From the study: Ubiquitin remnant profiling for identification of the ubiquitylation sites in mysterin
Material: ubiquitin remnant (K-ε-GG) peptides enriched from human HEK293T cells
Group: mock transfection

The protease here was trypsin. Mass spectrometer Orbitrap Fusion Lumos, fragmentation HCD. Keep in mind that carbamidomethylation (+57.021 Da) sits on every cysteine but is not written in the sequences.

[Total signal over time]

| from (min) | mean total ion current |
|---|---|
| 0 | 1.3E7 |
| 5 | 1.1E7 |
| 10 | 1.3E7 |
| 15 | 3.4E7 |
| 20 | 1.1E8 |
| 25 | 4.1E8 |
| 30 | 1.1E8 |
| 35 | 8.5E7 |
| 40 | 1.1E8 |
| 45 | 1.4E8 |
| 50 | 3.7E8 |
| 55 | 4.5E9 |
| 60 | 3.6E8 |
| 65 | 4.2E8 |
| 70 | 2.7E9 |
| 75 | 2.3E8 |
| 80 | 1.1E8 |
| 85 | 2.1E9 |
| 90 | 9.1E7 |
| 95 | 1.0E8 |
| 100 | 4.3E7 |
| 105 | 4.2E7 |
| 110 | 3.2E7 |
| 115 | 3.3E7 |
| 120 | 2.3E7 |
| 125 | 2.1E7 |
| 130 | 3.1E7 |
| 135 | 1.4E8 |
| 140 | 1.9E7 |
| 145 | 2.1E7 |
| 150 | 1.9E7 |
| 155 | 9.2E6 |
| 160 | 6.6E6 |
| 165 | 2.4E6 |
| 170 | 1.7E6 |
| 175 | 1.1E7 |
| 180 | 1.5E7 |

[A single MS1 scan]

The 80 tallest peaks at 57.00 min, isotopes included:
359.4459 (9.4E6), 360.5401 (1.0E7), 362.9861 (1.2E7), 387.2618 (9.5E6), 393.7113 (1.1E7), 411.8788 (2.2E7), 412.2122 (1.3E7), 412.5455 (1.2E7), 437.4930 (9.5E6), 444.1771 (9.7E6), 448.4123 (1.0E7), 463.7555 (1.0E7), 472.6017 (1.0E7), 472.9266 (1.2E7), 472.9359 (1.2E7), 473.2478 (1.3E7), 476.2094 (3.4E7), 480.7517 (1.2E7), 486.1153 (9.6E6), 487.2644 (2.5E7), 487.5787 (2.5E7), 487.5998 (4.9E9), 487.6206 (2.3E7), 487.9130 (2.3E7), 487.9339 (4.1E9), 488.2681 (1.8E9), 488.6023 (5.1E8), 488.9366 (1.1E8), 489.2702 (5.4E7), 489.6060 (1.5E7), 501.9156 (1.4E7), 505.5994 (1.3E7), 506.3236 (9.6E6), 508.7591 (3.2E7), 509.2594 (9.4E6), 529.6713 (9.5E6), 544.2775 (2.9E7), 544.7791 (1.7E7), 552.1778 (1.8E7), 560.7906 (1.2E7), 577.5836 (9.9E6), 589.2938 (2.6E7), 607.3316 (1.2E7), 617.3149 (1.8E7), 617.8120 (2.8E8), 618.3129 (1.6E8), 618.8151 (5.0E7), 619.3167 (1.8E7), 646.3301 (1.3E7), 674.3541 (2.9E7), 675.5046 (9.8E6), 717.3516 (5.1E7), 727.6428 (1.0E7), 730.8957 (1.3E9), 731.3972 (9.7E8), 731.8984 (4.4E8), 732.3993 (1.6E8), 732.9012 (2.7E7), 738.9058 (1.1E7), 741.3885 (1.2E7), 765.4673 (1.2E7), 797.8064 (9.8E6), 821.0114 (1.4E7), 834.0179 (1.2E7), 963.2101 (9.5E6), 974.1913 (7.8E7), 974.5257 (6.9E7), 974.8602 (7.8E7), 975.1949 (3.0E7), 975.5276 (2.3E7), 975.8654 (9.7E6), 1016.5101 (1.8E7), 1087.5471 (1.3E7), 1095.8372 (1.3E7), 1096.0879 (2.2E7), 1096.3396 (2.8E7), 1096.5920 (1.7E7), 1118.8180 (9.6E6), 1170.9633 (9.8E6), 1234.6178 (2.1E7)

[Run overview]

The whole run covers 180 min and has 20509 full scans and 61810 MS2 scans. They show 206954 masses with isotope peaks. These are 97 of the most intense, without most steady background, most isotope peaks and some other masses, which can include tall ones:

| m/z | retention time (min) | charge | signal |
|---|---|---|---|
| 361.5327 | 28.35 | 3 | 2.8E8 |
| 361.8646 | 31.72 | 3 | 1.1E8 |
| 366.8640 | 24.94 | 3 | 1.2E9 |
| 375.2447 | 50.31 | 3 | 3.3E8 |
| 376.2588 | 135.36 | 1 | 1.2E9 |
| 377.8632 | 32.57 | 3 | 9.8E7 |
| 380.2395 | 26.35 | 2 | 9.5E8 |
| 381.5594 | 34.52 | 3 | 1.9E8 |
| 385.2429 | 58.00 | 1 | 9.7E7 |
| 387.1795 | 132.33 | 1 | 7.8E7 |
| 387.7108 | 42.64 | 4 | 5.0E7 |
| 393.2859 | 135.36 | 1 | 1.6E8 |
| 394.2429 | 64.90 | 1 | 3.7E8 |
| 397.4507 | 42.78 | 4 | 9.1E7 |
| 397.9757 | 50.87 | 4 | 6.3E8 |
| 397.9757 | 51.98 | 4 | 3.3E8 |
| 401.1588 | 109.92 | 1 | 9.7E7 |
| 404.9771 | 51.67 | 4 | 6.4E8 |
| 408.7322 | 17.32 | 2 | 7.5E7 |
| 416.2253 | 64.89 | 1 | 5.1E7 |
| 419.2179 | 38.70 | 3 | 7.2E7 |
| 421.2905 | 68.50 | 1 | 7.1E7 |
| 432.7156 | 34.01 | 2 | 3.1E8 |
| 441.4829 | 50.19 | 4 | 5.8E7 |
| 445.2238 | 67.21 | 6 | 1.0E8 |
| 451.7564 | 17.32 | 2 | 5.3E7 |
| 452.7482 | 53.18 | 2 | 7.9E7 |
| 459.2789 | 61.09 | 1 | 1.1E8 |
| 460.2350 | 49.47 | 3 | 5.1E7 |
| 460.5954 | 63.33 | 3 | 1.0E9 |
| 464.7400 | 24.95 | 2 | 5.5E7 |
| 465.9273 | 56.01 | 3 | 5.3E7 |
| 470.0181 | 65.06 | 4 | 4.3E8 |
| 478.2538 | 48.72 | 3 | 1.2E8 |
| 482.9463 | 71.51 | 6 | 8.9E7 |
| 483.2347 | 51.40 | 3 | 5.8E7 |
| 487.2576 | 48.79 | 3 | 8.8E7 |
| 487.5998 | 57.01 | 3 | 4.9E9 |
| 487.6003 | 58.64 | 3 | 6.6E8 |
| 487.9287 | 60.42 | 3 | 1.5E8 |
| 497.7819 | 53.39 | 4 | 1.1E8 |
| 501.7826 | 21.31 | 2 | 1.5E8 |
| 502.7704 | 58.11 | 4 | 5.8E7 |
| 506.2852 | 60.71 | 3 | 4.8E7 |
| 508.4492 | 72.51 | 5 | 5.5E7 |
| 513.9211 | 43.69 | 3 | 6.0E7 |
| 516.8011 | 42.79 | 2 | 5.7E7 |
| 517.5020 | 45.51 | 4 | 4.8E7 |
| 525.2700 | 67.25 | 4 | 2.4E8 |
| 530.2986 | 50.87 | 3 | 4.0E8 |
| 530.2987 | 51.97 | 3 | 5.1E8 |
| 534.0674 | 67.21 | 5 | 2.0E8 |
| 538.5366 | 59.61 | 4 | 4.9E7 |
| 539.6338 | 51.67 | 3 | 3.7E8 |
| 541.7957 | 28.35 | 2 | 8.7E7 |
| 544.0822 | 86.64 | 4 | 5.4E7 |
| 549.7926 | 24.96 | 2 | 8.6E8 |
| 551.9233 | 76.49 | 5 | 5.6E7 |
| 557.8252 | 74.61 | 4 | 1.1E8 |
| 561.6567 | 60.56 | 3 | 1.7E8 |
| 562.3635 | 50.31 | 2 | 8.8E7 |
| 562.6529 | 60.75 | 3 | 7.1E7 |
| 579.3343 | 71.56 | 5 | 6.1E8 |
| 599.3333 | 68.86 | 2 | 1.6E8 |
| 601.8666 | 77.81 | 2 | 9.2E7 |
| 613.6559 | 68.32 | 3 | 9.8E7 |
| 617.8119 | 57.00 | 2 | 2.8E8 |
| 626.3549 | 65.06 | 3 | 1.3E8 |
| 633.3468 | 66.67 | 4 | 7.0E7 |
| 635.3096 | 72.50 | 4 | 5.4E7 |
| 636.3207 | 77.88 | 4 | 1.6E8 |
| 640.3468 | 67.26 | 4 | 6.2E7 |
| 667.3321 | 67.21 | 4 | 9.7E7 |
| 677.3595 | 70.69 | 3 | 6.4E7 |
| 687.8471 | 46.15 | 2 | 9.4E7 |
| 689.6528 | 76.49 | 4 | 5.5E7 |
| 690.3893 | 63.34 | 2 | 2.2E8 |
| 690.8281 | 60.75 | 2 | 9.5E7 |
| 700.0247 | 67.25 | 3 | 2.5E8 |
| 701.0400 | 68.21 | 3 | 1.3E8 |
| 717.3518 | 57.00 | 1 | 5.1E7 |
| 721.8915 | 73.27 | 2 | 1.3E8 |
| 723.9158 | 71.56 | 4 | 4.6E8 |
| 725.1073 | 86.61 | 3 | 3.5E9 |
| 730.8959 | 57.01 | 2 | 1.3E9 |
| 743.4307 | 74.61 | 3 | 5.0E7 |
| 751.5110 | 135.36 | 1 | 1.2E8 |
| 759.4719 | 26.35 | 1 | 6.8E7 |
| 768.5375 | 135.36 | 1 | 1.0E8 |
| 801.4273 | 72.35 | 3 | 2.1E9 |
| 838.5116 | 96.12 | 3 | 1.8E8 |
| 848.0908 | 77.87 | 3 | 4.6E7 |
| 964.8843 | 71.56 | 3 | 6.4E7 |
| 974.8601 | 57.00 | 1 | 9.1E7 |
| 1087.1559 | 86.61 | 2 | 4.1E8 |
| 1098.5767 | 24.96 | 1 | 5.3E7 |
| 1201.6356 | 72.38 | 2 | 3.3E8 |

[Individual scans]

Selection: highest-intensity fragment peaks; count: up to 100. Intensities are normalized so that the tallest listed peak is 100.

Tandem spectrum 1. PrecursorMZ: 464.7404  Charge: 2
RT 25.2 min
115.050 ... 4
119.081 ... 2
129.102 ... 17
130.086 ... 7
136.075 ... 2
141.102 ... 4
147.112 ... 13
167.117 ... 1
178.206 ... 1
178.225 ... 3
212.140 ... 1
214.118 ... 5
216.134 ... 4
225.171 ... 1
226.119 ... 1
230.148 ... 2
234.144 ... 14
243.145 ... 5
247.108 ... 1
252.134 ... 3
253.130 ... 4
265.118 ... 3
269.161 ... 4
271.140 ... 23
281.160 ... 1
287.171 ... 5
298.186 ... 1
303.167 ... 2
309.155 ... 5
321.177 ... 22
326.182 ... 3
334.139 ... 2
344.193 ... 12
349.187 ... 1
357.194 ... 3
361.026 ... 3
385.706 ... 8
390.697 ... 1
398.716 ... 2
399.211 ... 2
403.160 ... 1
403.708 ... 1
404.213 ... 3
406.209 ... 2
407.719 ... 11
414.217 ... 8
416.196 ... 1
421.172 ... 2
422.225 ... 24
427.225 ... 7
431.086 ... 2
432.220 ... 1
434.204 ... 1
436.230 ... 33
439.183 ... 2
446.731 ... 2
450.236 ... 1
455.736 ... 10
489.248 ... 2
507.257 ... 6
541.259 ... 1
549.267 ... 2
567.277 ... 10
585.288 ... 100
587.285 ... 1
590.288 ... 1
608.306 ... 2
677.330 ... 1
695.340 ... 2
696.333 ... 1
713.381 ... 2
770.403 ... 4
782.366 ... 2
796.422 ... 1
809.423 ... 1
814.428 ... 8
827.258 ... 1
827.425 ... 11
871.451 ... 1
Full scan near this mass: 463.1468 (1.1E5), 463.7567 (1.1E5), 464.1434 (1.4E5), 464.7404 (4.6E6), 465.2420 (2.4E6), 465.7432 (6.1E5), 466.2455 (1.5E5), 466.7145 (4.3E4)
Ions assigned: y1 (147.11), y2 (234.14), y3 (321.18), y4 (422.23), y5 (585.29), y6 (827.43), y6²⁺ (414.22), b2 (344.19), b3 (507.26), b4 (608.31), b5 (695.34), b6 (782.37), y1-H2O (129.10), y1-NH3 (130.09), y2-H2O (216.13), y3-H2O (303.17), y4-H2O (404.21), y5-H2O (567.28), y6-H2O (809.42), b2-H2O (326.18), b3-H2O (489.25), b4-H2O (590.29), b5-H2O (677.33), prec-H2O²⁺ (455.74), int. YT-H2O (247.11), int. YT (265.12), int. K[GG]Y (406.21), int. YTSS (439.18), imm(Y) (136.08)
First choice: TK[GG]YTSSK, 0.99
Source protein: Histone H2B type 1-D (H2BC5, P58876) (or a close relative)

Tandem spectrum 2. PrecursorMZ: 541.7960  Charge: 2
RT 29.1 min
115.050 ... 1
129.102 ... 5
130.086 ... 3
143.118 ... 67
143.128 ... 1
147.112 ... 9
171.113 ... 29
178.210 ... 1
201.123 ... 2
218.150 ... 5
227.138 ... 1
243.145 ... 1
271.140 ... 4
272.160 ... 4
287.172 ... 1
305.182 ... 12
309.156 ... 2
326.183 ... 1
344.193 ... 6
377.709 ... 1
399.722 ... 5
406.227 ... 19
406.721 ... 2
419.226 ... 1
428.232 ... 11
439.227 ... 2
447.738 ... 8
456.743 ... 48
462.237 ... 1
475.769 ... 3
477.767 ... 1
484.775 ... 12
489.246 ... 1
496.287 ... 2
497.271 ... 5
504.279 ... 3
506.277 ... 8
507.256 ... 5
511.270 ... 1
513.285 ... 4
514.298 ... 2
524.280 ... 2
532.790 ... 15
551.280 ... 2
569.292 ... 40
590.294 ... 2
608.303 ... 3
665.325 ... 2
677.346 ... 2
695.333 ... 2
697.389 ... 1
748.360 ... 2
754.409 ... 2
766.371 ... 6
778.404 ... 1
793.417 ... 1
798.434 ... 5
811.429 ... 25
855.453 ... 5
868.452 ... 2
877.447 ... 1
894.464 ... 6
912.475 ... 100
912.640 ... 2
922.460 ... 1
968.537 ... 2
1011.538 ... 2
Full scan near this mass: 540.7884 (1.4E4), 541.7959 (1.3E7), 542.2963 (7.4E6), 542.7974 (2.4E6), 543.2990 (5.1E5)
Ions assigned: y1 (147.11), y2 (218.15), y3 (305.18), y4 (406.23), y5 (569.29), y6 (811.43), y7 (912.48), y7²⁺ (456.74), y8 (1011.54), y8²⁺ (506.28), b2 (171.11), b3 (272.16), b4 (514.30), b6 (778.40), y1-H2O (129.10), y1-NH3 (130.09), y2-NH3 (201.12), y3-H2O (287.17), y5-H2O (551.28), y6-H2O (793.42), y7-H2O (894.46), y7-H2O²⁺ (447.74), b4-H2O (496.29), b4-NH3 (497.27), a2 (143.12), prec-H2O²⁺ (532.79), int. TK[GG]-H2O (326.18), int. TK[GG] (344.19), int. TK[GG]Y-H2O (489.25), int. TK[GG]Y (507.26), int. TK[GG]YT (608.30)
First choice: AVTK[GG]YTSAK, 0.99
Source protein: Histone H2B type 1-J (H2BC11, P06899) (or a close relative)

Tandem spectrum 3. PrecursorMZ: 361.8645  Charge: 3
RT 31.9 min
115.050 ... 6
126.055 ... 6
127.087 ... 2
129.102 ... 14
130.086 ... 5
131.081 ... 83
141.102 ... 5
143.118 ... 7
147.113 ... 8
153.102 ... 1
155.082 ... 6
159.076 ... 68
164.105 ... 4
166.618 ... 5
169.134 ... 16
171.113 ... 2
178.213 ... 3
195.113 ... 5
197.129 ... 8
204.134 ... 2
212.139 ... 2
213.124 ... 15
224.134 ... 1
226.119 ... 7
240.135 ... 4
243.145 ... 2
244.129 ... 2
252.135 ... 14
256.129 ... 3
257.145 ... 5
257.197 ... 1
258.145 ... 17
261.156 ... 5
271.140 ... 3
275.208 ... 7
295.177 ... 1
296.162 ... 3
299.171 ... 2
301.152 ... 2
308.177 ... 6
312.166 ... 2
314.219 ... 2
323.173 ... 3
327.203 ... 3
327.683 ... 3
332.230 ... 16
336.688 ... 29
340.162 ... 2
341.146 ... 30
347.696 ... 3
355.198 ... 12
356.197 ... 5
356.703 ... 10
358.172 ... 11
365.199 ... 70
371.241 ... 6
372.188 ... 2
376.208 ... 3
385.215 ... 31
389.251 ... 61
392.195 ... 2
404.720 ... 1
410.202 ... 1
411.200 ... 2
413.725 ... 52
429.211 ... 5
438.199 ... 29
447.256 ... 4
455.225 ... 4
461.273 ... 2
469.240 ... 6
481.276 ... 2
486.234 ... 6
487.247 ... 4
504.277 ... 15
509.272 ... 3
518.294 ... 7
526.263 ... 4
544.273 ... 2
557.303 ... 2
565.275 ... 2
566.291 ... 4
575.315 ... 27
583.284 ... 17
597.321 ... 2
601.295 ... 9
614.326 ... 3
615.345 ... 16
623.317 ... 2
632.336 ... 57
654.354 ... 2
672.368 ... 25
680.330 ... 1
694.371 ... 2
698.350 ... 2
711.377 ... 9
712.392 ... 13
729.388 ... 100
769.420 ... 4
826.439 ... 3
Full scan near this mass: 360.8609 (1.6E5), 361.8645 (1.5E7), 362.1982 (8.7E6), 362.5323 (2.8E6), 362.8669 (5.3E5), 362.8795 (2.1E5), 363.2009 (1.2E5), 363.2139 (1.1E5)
Ions assigned: y1 (147.11), y2 (389.25), y3 (504.28), y4 (575.32), y5 (632.34), y6 (729.39), y6²⁺ (365.20), y7 (826.44), y7²⁺ (413.73), b2 (159.08), b3 (258.15), b4 (355.20), b6 (509.27), b9²⁺ (469.24), y1-H2O (129.10), y1-NH3 (130.09), y2-H2O (371.24), y3-NH3 (487.25), y3-NH3²⁺ (244.13), y4-H2O (557.30), y5-H2O (614.33), y6-H2O (711.38), y6-H2O²⁺ (356.20), y7-H2O²⁺ (404.72), b3-H2O (240.14), a2 (131.08), a4 (327.20), a6 (481.28), int. PG-CO (127.09), int. AV-CO (143.12), int. PG (155.08), int. VP-CO (169.13), int. AV (171.11), int. PP (195.11), int. VP (197.13), int. PGA (226.12), int. PPG (252.14), int. PPGA (323.17), int. PGAD (341.15), int. DK[GG] (358.17), int. ADK[GG] (429.21), int. PPGAD (438.20), int. GADK[GG] (486.23), int. PGADK[GG] (583.28)
First choice: SAVPPGADK[GG]K, 0.99
Source protein: Small ribosomal subunit protein eS10 (RPS10, P46783)

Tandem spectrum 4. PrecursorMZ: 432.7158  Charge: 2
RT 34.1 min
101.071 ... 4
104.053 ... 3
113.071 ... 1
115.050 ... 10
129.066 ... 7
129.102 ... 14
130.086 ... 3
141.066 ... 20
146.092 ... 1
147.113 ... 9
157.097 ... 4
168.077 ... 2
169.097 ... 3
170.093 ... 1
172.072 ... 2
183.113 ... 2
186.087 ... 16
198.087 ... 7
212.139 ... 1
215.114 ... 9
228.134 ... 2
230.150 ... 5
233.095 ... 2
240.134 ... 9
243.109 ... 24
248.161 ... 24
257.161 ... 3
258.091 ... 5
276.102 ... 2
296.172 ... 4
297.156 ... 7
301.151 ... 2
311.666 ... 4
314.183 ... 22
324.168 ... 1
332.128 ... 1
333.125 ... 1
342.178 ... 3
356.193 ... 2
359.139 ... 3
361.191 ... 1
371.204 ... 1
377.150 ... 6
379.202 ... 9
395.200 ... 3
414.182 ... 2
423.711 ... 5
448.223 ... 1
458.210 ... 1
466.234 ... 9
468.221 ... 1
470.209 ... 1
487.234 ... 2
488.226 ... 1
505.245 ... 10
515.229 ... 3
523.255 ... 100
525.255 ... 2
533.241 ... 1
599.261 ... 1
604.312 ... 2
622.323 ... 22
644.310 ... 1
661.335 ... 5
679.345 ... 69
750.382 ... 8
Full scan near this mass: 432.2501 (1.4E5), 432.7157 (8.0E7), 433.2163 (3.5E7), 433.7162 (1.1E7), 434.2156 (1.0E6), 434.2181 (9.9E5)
Ions assigned: y1 (147.11), y2 (248.16), y3 (379.20), y4 (466.23), y5 (523.26), y6 (622.32), y6²⁺ (311.67), y7 (679.35), y8 (750.38), b2 (115.05), b3 (186.09), b4 (243.11), b5 (342.18), y1-H2O (129.10), y1-NH3 (130.09), y2-H2O (230.15), y3-H2O (361.19), y4-H2O (448.22), y5-H2O (505.25), y6-H2O (604.31), y7-H2O (661.34), y9-H2O²⁺ (395.20), b3-H2O (168.08), b5-H2O (324.17), b7-H2O (468.22), b8-H2O (599.26), a4 (215.11), a5 (314.18), prec-H2O²⁺ (423.71), int. GA-CO (101.07), int. GA (129.07), int. GV (157.10), int. AGV (228.13), int. MT (233.10), int. GSM-H2O (258.09), int. GSM (276.10), int. GVGS (301.15), int. GSMT (377.15), imm(M) (104.05)
First choice: GGAGVGSMTK, 0.99
Source protein: Small ribosomal subunit protein eS19 (RPS19, P39019)

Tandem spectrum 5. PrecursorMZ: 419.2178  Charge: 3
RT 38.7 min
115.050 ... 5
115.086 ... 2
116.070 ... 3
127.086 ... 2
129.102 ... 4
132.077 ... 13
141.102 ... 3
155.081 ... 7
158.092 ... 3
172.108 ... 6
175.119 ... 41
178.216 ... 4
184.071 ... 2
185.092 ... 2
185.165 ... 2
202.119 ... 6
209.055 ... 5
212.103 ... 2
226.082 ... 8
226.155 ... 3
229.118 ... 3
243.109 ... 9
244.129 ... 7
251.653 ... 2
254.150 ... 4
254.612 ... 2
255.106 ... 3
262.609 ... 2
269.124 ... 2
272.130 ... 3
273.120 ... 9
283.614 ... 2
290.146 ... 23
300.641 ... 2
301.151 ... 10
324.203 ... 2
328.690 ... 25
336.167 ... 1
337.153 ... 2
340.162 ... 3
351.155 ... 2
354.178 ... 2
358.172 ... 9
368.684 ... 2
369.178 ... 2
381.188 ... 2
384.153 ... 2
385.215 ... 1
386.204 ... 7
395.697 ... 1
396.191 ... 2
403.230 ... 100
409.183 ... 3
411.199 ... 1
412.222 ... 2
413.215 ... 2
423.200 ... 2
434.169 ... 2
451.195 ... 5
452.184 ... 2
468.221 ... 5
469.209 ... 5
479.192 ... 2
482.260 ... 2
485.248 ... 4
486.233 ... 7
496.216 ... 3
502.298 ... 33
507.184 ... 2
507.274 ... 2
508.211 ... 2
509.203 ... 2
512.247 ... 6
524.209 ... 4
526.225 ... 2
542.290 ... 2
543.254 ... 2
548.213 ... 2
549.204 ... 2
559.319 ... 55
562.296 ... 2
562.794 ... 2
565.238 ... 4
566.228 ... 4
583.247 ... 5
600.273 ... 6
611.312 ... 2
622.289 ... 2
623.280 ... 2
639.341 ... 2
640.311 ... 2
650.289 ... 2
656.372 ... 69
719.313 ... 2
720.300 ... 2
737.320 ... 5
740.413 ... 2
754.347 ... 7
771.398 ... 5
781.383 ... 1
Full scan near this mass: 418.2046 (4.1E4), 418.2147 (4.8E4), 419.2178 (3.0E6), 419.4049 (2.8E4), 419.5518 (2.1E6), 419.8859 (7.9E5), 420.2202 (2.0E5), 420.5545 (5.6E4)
Ions assigned: y1 (175.12), y2 (290.15), y3 (403.23), y3²⁺ (202.12), y4 (502.30), y4²⁺ (251.65), y5 (559.32), y6 (656.37), y6²⁺ (328.69), y7 (771.40), y7²⁺ (386.20), y8²⁺ (507.27), b2 (243.11), b3 (485.25), b4 (600.27), b4²⁺ (300.64), b6 (754.35), y1-NH3 (158.09), y2-NH3 (273.12), y5-NH3 (542.29), y6-NH3 (639.34), y9-H2O²⁺ (562.30), y9-NH3²⁺ (562.79), b2-NH3 (226.08), b3-NH3 (468.22), b4-NH3 (583.25), b5-H2O²⁺ (340.16), b6-NH3 (737.32), prec-H2O³⁺ (413.22), int. PG-CO (127.09), int. PG (155.08), int. LD (229.12), int. PGV (254.15), int. K[GG]D (358.17), int. DPGV (369.18), int. PGVLD (482.26), int. QK[GG]D (486.23), int. K[GG]DPG (512.25)
First choice: NQK[GG]DPGVLDR, 0.99
Source protein: Protein S100-A11 (S100A11, P31949)

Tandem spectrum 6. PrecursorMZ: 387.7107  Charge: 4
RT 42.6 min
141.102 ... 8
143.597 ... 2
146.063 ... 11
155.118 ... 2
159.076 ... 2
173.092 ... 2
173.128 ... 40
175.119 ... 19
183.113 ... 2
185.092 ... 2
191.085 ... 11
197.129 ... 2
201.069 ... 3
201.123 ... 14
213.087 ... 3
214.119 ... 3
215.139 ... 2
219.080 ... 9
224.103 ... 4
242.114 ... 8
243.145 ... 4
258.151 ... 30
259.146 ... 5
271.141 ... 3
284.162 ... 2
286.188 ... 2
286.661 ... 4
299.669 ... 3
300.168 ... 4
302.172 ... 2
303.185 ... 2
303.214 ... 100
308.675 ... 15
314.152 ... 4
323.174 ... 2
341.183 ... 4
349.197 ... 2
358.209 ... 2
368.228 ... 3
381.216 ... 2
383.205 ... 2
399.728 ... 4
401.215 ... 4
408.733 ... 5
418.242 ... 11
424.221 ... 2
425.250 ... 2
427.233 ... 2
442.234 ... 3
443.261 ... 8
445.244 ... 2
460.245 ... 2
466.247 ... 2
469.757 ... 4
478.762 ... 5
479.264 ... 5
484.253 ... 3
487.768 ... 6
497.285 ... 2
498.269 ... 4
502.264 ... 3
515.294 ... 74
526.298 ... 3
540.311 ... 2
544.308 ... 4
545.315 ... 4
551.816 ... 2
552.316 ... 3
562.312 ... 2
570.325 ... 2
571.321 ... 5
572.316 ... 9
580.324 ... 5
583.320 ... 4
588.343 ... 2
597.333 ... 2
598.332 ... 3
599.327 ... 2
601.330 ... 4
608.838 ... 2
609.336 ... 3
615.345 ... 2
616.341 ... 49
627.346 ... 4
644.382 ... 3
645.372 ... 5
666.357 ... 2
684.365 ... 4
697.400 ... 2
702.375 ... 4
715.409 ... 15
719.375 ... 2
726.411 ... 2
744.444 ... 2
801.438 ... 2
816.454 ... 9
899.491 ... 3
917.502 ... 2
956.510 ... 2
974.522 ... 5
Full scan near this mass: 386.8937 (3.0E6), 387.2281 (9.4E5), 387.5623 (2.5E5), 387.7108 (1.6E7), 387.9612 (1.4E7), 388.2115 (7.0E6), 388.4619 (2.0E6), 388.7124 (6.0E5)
Ions assigned: y1 (175.12), y2 (303.21), y3 (418.24), y4 (515.29), y4²⁺ (258.15), y5 (616.34), y5²⁺ (308.68), y6 (715.41), y6²⁺ (358.21), y7 (816.45), y7²⁺ (408.73), y8 (917.50), y9 (974.52), y9²⁺ (487.77), y10²⁺ (608.84), b2 (219.08), y2-NH3 (286.19), y2-NH3²⁺ (143.60), y3-NH3 (401.22), y4-H2O (497.29), y4-NH3 (498.27), y5-H2O (598.33), y5-H2O²⁺ (299.67), y6-H2O (697.40), y7-H2O²⁺ (399.73), y8-H2O (899.49), y9-H2O (956.51), y9-H2O²⁺ (478.76), b2-H2O (201.07), b3-H2O (314.15), a2 (191.09), prec-H2O⁴⁺ (383.21), int. GT (159.08), int. SL-CO (173.13), int. SL-H2O (183.11), int. PD-CO (185.09), int. SL (201.12), int. PD (213.09), int. TTV-H2O (284.16), int. K[GG]G (300.17), int. TTV (302.17), int. PDK (341.18), int. SLK[GG]-H2O (425.25), int. SLK[GG] (443.26), int. K[GG]GTT (502.26), y9-H2O²⁺ 13C (479.26)
First choice: MSLK[GG]GTTVTPDKR, 0.99
Source protein: Proteasomal ubiquitin receptor ADRM1 (ADRM1, Q16186)

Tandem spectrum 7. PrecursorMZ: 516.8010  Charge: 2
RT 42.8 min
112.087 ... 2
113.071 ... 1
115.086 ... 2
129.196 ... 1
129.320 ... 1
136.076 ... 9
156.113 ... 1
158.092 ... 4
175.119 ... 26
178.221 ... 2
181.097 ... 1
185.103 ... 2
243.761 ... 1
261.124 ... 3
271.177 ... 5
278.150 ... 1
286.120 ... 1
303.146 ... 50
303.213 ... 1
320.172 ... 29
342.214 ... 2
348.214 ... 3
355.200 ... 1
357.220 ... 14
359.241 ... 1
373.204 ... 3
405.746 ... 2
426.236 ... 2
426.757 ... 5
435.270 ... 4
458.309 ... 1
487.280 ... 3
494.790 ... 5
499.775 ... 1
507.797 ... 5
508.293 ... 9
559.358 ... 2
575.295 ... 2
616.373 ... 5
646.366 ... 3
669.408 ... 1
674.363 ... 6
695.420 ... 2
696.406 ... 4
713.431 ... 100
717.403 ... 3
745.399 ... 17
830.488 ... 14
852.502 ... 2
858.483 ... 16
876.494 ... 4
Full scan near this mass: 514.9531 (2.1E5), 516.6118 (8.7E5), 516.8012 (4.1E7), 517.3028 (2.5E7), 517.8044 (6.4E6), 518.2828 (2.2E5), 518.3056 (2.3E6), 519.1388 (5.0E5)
Ions assigned: y1 (175.12), y3 (359.24), y4 (458.31), y5 (559.36), y6 (616.37), y7 (713.43), y7²⁺ (357.22), y8²⁺ (435.27), b2 (320.17), b5 (575.30), b6 (674.36), b7 (745.40), b7²⁺ (373.20), b8 (858.48), y1-NH3 (158.09), y2-NH3 (271.18), y3-NH3 (342.21), y7-H2O (695.42), y7-NH3 (696.41), y7-H2O²⁺ (348.21), y8-NH3 (852.50), y8-NH3²⁺ (426.76), b2-NH3 (303.15), a6 (646.37), a7 (717.40), a8 (830.49), prec-H2O²⁺ (507.80), prec-NH3²⁺ (508.29), int. PGTV (355.20), int. PGTVA (426.24), imm(R-NH3) (112.09), imm(Y) (136.08)
First choice: YRPGTVALR, 0.99
Source protein: Histone H3.3 (H3-3A, P84243) (or a close relative)

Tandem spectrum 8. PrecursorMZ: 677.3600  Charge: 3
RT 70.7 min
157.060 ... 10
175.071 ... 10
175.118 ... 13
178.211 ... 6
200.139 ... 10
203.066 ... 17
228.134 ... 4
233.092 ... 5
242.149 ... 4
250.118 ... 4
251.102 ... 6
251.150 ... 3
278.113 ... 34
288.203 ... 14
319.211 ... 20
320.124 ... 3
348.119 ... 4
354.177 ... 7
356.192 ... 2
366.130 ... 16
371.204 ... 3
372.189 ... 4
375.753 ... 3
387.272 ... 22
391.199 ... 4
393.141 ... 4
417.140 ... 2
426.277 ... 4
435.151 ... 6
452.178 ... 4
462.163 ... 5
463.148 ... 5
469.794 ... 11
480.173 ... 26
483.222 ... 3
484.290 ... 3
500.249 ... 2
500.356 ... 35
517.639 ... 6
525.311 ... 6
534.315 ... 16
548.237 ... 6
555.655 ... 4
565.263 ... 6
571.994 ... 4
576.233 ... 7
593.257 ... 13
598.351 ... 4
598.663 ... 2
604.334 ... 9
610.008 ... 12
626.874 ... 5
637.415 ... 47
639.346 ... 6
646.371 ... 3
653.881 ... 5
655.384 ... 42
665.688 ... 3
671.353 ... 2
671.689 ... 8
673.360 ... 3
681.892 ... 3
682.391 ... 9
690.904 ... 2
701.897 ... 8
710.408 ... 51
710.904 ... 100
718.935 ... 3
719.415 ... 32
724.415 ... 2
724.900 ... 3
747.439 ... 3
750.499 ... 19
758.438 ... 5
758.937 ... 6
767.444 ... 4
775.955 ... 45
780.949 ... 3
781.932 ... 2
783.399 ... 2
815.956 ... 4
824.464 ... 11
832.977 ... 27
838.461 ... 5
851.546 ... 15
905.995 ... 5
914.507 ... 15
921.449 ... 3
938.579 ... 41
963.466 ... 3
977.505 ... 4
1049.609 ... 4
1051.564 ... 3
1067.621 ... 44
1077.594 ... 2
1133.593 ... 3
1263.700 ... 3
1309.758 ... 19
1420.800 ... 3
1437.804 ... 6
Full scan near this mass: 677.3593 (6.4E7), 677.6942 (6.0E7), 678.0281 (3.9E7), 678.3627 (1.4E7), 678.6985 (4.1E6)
Ions assigned: y1 (175.12), y2 (288.20), y3 (387.27), y4 (500.36), y5 (637.42), y5²⁺ (319.21), y6 (750.50), y6²⁺ (375.75), y7 (851.55), y7²⁺ (426.28), y8 (938.58), y8²⁺ (469.79), y9 (1067.62), y9²⁺ (534.32), y10 (1309.76), y10²⁺ (655.38), y11²⁺ (719.42), y12²⁺ (775.96), y13²⁺ (832.98), y13³⁺ (555.66), y14²⁺ (914.51), y14³⁺ (610.01), b2 (203.07), b3 (366.13), b4 (480.17), b5 (593.26), y9-H2O (1049.61), y9-H2O²⁺ (525.31), y11-NH3 (1420.80), y11-H2O²⁺ (710.41), y11-NH3²⁺ (710.90), y12-NH3²⁺ (767.44), y13-NH3²⁺ (824.46), y14-NH3²⁺ (906.00), b3-H2O (348.12), b4-H2O (462.16), b4-NH3 (463.15), b5-NH3 (576.23), a2 (175.07), a4 (452.18), a5 (565.26), prec-H2O³⁺ (671.35), prec-NH3³⁺ (671.69), int. NI-CO (200.14), int. NI (228.13), int. IQ (242.15), int. YN-CO (250.12), int. LH (251.15), int. YN (278.11), int. K[GG]E-H2O (354.18), int. NIQ (356.19), int. QK[GG] (371.20), int. K[GG]E (372.19), int. YNI (391.20), int. DYN (393.14), int. IQK[GG] (484.29), int. QK[GG]E (500.25)
First choice: SDYNIQK[GG]ESTLHLVLR, 0.99
Source protein: Ubiquitin-ribosomal protein eS31 fusion protein (RPS27A, P62979) (or a close relative)

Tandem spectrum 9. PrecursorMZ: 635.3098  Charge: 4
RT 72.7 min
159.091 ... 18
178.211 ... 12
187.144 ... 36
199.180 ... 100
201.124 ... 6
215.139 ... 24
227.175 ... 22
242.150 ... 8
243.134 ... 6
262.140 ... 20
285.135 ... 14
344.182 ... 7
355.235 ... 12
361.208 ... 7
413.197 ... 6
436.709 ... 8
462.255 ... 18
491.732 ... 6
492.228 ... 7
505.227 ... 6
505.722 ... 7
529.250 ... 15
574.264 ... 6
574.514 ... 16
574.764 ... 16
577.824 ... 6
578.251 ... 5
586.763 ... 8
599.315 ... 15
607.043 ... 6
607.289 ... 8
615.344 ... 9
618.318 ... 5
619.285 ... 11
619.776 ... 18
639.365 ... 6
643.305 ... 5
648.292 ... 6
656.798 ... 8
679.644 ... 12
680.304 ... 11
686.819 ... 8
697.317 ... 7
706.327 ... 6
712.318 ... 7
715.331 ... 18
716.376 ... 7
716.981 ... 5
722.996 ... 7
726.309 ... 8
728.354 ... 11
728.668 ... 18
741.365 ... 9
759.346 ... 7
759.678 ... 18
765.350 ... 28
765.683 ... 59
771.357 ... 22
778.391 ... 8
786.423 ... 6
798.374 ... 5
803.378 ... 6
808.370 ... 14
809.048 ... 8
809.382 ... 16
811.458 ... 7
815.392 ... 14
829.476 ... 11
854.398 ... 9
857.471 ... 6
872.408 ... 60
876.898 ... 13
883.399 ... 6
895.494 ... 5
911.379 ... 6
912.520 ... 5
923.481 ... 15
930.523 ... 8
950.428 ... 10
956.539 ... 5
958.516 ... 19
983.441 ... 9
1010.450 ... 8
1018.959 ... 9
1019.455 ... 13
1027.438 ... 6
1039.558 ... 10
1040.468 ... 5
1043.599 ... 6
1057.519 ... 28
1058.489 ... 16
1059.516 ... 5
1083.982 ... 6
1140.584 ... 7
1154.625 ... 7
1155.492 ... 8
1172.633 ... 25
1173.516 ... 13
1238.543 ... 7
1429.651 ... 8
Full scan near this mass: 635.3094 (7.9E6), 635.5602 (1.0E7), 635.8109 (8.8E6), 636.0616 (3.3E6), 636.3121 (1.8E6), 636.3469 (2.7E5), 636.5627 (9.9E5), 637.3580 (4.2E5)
Ions assigned: y2 (262.14), y3 (361.21), y4 (462.26), y5 (599.32), y6 (728.35), y7 (815.39), y8 (872.41), y8²⁺ (436.71), y10²⁺ (529.25), y11²⁺ (586.76), y12²⁺ (643.31), y13²⁺ (686.82), y14 (1429.65), y14²⁺ (715.33), y15²⁺ (808.37), y16²⁺ (876.90), y17²⁺ (950.43), y18²⁺ (1018.96), y18³⁺ (679.64), y19³⁺ (728.67), y20³⁺ (771.36), y21³⁺ (809.05), b2 (227.18), b3 (355.24), b5 (639.37), b6 (786.42), b7 (923.48), b12²⁺ (741.37), y3-NH3 (344.18), y8-H2O (854.40), y9-NH3 (983.44), y9-H2O²⁺ (491.73), y9-NH3²⁺ (492.23), y10-NH3 (1040.47), y11-NH3 (1155.49), y11-NH3²⁺ (578.25), y14-H2O²⁺ (706.33), y18-NH3²⁺ (1010.45), y19-NH3²⁺ (1083.98), a2 (199.18), a7 (895.49), int. SL (201.12), int. IQ (242.15), int. FH (285.14), imm(W) (159.09), y21³⁺ 13C (809.38), y18²⁺ 13C (1019.46)
First choice: LIQFHFHWGSLDGQGSEHTVDK, 0.99
Source protein: Carbonic anhydrase 2 (CA2, P00918)

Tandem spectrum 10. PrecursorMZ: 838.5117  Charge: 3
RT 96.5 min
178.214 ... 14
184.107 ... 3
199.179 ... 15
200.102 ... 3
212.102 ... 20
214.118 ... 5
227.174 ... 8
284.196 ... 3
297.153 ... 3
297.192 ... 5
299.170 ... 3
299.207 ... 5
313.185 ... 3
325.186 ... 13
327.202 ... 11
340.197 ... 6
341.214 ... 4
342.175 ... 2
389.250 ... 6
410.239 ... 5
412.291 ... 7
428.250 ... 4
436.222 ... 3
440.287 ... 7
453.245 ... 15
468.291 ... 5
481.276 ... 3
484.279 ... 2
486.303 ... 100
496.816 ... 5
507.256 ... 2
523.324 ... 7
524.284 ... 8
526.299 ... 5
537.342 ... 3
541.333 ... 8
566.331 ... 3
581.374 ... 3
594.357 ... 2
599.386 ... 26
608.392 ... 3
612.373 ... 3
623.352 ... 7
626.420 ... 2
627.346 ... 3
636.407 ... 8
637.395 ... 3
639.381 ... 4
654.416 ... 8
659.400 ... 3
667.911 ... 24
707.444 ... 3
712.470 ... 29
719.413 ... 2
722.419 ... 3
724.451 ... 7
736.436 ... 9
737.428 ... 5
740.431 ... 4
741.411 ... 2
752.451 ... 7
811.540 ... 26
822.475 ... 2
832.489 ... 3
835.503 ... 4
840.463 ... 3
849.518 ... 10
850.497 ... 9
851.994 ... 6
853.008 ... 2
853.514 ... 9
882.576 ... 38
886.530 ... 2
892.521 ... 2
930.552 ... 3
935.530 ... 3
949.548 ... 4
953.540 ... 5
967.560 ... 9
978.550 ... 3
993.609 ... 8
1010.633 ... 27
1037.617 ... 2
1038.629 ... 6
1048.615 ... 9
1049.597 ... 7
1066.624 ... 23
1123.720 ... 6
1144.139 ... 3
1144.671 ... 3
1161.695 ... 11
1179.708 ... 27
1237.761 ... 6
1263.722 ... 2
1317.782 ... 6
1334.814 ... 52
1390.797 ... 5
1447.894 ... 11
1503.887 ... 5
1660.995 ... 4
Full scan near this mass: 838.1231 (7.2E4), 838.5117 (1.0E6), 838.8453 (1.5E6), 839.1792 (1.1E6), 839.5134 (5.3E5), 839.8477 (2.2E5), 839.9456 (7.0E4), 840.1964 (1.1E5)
Ions assigned: y2 (389.25), y3 (486.30), y4 (599.39), y5 (712.47), y6 (811.54), y7 (882.58), y8 (1010.63), y9 (1123.72), y10 (1237.76), y11 (1334.81), y11²⁺ (667.91), y12 (1447.89), y12²⁺ (724.45), y15 (1661.00), y17²⁺ (930.55), y19²⁺ (1037.62), b2 (227.17), b3 (284.20), b4 (341.21), b5 (440.29), b6 (541.33), b7 (654.42), b9 (853.51), b11 (967.56), b12 (1066.62), b13 (1179.71), b15 (1390.80), b16 (1503.89), y3-H2O (468.29), y4-H2O (581.37), y8-NH3 (993.61), y11-NH3 (1317.78), y11-NH3²⁺ (659.40), y16-NH3²⁺ (886.53), b6-H2O (523.32), b7-H2O (636.41), b8-H2O (707.44), b9-H2O (835.50), b10-H2O (892.52), b11-H2O (949.55), b12-H2O (1048.62), b12-NH3 (1049.60), b13-H2O (1161.70), a2 (199.18), a5 (412.29), a7 (626.42), a12 (1038.63), int. PN-CO (184.11), int. AQ (200.10), int. PN (212.10), int. GGV (214.12), int. QAV (299.17), int. IAQ (313.19), int. LPN (325.19), int. LGGV (327.20), int. PK[GG] (340.20), int. QGGV (342.18), int. PNIQ (453.25), int. PNIQA (524.28), int. PNIQAV (623.35)
First choice: LLGGVTIAQGGVLPNIQAVLLPK[GG]K, 0.99
Source protein: Histone H2AX (H2AX, P16104) (or a close relative)

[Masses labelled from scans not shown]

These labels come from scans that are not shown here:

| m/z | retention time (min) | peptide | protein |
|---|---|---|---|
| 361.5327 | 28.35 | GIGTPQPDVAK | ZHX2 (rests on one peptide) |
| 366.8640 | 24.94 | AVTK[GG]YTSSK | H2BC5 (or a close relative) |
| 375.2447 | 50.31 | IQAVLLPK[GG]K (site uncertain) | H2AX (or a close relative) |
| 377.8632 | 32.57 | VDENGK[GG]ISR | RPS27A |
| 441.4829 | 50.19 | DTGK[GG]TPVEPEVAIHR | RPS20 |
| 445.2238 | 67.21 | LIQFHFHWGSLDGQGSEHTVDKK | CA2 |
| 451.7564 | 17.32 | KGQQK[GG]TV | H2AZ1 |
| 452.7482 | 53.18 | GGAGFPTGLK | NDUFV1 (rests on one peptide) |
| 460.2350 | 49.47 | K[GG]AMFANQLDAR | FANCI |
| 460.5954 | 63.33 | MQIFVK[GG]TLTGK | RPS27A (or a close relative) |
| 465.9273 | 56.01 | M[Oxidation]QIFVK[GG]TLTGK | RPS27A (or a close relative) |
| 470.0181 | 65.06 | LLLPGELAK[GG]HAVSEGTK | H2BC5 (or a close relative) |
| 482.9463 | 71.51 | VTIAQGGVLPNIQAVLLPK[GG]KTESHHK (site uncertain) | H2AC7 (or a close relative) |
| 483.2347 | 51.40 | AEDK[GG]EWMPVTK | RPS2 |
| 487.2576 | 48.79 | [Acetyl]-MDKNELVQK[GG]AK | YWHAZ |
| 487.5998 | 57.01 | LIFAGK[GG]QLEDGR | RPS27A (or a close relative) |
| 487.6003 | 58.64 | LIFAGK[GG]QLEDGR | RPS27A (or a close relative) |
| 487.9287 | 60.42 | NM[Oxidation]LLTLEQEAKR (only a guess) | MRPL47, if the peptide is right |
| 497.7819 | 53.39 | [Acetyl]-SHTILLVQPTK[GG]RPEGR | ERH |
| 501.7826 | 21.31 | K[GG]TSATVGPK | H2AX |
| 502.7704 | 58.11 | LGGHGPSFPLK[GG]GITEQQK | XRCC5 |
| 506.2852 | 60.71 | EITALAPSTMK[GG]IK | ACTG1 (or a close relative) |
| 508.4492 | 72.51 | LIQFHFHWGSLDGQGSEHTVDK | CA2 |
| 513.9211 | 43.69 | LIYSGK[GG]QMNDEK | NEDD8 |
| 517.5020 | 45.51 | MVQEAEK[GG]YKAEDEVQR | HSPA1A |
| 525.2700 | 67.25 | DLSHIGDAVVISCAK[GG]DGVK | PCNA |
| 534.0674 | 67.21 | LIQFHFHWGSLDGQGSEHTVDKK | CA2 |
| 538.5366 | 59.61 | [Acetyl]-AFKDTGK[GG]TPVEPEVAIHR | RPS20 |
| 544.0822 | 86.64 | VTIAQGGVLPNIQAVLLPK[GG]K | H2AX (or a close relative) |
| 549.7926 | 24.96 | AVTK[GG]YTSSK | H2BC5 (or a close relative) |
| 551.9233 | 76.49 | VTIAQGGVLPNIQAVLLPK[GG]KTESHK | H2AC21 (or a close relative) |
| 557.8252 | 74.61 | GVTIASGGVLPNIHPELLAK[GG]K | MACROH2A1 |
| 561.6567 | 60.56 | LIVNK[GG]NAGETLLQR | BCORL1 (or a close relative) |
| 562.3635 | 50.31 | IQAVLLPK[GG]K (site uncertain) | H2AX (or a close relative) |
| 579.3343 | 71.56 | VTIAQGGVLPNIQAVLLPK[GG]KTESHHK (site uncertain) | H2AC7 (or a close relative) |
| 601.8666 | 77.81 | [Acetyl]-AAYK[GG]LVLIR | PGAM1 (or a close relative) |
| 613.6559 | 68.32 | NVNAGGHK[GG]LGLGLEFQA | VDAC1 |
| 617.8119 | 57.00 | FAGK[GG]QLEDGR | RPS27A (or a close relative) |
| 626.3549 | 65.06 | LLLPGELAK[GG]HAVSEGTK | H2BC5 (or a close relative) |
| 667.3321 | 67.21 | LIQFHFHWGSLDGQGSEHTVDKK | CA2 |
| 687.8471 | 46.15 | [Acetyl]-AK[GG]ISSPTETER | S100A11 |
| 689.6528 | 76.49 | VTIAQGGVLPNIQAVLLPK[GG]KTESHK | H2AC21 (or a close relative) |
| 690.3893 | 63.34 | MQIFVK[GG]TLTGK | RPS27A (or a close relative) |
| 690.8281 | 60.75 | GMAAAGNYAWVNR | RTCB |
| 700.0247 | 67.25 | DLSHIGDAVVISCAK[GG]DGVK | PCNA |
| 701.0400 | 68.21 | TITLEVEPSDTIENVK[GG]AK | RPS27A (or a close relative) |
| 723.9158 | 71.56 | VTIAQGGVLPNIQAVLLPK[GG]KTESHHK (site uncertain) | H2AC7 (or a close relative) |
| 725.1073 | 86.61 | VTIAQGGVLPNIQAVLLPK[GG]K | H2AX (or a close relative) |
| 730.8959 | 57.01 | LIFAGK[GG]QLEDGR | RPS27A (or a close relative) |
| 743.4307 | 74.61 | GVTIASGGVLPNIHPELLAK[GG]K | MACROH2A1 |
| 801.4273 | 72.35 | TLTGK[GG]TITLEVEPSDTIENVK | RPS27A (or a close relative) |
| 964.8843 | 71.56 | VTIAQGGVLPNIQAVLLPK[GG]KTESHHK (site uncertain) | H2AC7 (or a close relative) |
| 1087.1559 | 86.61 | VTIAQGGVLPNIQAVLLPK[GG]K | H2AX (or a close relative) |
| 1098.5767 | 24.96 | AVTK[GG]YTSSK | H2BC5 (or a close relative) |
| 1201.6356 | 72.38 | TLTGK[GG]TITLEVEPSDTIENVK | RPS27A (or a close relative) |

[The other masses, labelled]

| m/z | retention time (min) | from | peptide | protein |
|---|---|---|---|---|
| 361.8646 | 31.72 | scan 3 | SAVPPGADK[GG]K | RPS10 |
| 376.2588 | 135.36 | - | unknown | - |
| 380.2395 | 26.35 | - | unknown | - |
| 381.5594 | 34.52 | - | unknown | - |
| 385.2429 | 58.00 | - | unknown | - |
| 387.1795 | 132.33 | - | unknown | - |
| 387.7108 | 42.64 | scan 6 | MSLK[GG]GTTVTPDKR | ADRM1 |
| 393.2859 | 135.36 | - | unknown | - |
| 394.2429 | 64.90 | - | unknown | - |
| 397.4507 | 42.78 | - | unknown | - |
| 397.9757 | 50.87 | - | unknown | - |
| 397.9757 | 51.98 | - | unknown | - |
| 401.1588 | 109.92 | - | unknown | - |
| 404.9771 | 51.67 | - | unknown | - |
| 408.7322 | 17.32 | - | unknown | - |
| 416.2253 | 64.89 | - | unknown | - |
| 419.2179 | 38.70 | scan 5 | NQK[GG]DPGVLDR | S100A11 |
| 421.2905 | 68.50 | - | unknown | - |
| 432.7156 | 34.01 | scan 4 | GGAGVGSMTK | RPS19 |
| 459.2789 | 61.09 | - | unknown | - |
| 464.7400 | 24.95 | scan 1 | TK[GG]YTSSK | H2BC5 (or a close relative) |
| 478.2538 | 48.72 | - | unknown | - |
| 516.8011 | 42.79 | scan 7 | YRPGTVALR | H3-3A (or a close relative) |
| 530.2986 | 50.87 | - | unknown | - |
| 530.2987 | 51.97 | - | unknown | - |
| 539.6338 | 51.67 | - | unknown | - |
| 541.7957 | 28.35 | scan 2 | AVTK[GG]YTSAK | H2BC11 (or a close relative) |
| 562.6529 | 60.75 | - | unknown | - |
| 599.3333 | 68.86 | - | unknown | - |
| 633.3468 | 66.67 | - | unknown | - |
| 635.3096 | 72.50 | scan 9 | LIQFHFHWGSLDGQGSEHTVDK | CA2 |
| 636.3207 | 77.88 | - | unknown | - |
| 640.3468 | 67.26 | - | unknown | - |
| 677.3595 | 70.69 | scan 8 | SDYNIQK[GG]ESTLHLVLR | RPS27A (or a close relative) |
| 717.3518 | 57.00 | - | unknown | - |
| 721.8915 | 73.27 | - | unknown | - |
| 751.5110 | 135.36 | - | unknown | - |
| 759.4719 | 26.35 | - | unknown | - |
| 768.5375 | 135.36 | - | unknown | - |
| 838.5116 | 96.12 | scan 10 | LLGGVTIAQGGVLPNIQAVLLPK[GG]K | H2AX (or a close relative) |
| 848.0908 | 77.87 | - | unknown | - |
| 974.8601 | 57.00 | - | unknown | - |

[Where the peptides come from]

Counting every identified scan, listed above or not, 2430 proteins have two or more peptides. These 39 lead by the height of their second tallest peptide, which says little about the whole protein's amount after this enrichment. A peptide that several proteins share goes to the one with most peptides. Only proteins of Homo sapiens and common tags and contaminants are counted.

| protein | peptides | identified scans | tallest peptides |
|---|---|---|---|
| Ubiquitin-ribosomal protein eS31 fusion protein (RPS27A, P62979) | 51 | 682 | 4.9E9 2.1E9 2.0E9 |
| Histone H2B type 1-D (H2BC5, P58876) | 24 | 84 | 1.2E9 4.3E8 2.8E8 |
| Histone H2AX (H2AX, P16104) | 31 | 193 | 3.5E9 1.8E8 1.5E8 |
| Protein S100-A11 (S100A11, P31949) | 7 | 21 | 9.4E7 7.2E7 1.4E7 |
| Carbonic anhydrase 2 (CA2, P00918) | 13 | 85 | 2.0E8 5.5E7 3.4E6 |
| Small ribosomal subunit protein uS10 (RPS20, P60866) | 10 | 21 | 5.8E7 4.9E7 3.2E7 |
| Heat shock 70 kDa protein 1A (HSPA1A, P0DMV8) | 38 | 91 | 4.8E7 3.8E7 1.4E7 |
| Tubulin alpha-1A chain (TUBA1A, Q71U36) (or a close relative) | 33 | 110 | 4.1E7 3.6E7 2.5E7 |
| Small ribosomal subunit protein eS10 (RPS10, P46783) | 12 | 45 | 1.1E8 3.0E7 2.4E7 |
| Ubiquitin-conjugating enzyme E2 N (UBE2N, P61088) | 10 | 25 | 3.2E7 3.0E7 1.5E7 |
| Small ubiquitin-related modifier 2 (SUMO2, P61956) | 10 | 36 | 3.0E7 2.9E7 1.8E7 |
| Transitional endoplasmic reticulum ATPase (VCP, P55072) | 32 | 65 | 3.9E7 2.5E7 1.9E7 |
| Histone H3.3 (H3-3A, P84243) | 13 | 25 | 5.7E7 2.5E7 2.5E7 |
| Large ribosomal subunit protein eL30 (RPL30, P62888) | 16 | 42 | 3.2E7 2.4E7 9.0E6 |
| Core histone macro-H2A.1 (MACROH2A1, O75367) | 19 | 71 | 1.1E8 2.3E7 2.1E7 |
| Histone H1.2 (H1-2, P16403) | 26 | 60 | 2.5E7 2.3E7 2.1E7 |
| Ubiquitin-like protein NEDD8 (NEDD8, Q15843) | 12 | 41 | 6.0E7 2.1E7 9.9E6 |
| Proteasomal ubiquitin receptor ADRM1 (ADRM1, Q16186) | 8 | 21 | 5.0E7 2.1E7 4.9E6 |
| L-lactate dehydrogenase B chain (LDHB, P07195) | 11 | 19 | 3.5E7 2.1E7 6.6E5 |
| Tubulin beta chain (TUBB, P07437) | 25 | 81 | 2.1E7 1.7E7 1.2E7 |
| Heat shock cognate 71 kDa protein (HSPA8, P11142) | 39 | 83 | 1.4E8 1.6E7 1.4E7 |
| Proliferating cell nuclear antigen (PCNA, P12004) | 13 | 49 | 2.5E8 1.6E7 2.2E6 |
| Small ribosomal subunit protein uS5 (RPS2, P15880) | 20 | 46 | 5.8E7 1.5E7 1.1E7 |
| Histone H2A type 2-B (H2AC21, Q8IUE6) | 5 | 38 | 5.6E7 1.5E7 1.1E6 |
| SERPINE1 mRNA-binding protein 1 (SERBP1, Q8NC51) | 15 | 25 | 1.6E7 1.4E7 7.0E5 |
| E3 ubiquitin-protein ligase ARIH1 (ARIH1, Q9Y4X5) | 7 | 24 | 3.3E7 1.3E7 1.2E6 |
| Actin, cytoplasmic 2 (ACTG1, P63261) | 28 | 89 | 4.8E7 1.2E7 1.2E7 |
| Small ribosomal subunit protein uS3 (RPS3, P23396) | 20 | 43 | 1.3E7 1.2E7 1.2E7 |
| Enhancer of rudimentary homolog (ERH, P84090) | 7 | 19 | 1.1E8 1.2E7 2.8E6 |
| Histone H1.4 (H1-4, P10412) | 9 | 13 | 1.6E7 1.2E7 9.2E5 |
| Fatty acid synthase (FASN, P49327) | 59 | 98 | 2.6E7 1.1E7 5.4E6 |
| Histone H4 (H4C1, P62805) | 14 | 41 | 1.5E7 1.1E7 5.7E6 |
| E3 ubiquitin-protein ligase RNF185 (RNF185, Q96GF1) | 3 | 8 | 1.2E7 1.1E7 3.5E6 |
| Eukaryotic initiation factor 4A-I (EIF4A1, P60842) | 26 | 83 | 2.3E7 1.0E7 8.7E6 |
| Transmembrane and ubiquitin-like domain-containing protein 1 (TMUB1, Q9BVT8) | 2 | 10 | 1.2E7 9.7E6 |
| BCL-6 corepressor-like protein 1 (BCORL1, Q5H9F3) (or a close relative) | 2 | 5 | 1.7E8 9.7E6 |
| Heterogeneous nuclear ribonucleoprotein U (HNRNPU, Q00839) | 45 | 84 | 1.7E7 9.4E6 7.5E6 |
| Neutral amino acid transporter B(0) (SLC1A5, Q15758) | 10 | 22 | 1.8E7 9.0E6 3.4E6 |
| Non-POU domain-containing octamer-binding protein (NONO, Q15233) | 27 | 56 | 1.2E7 8.7E6 6.8E6 |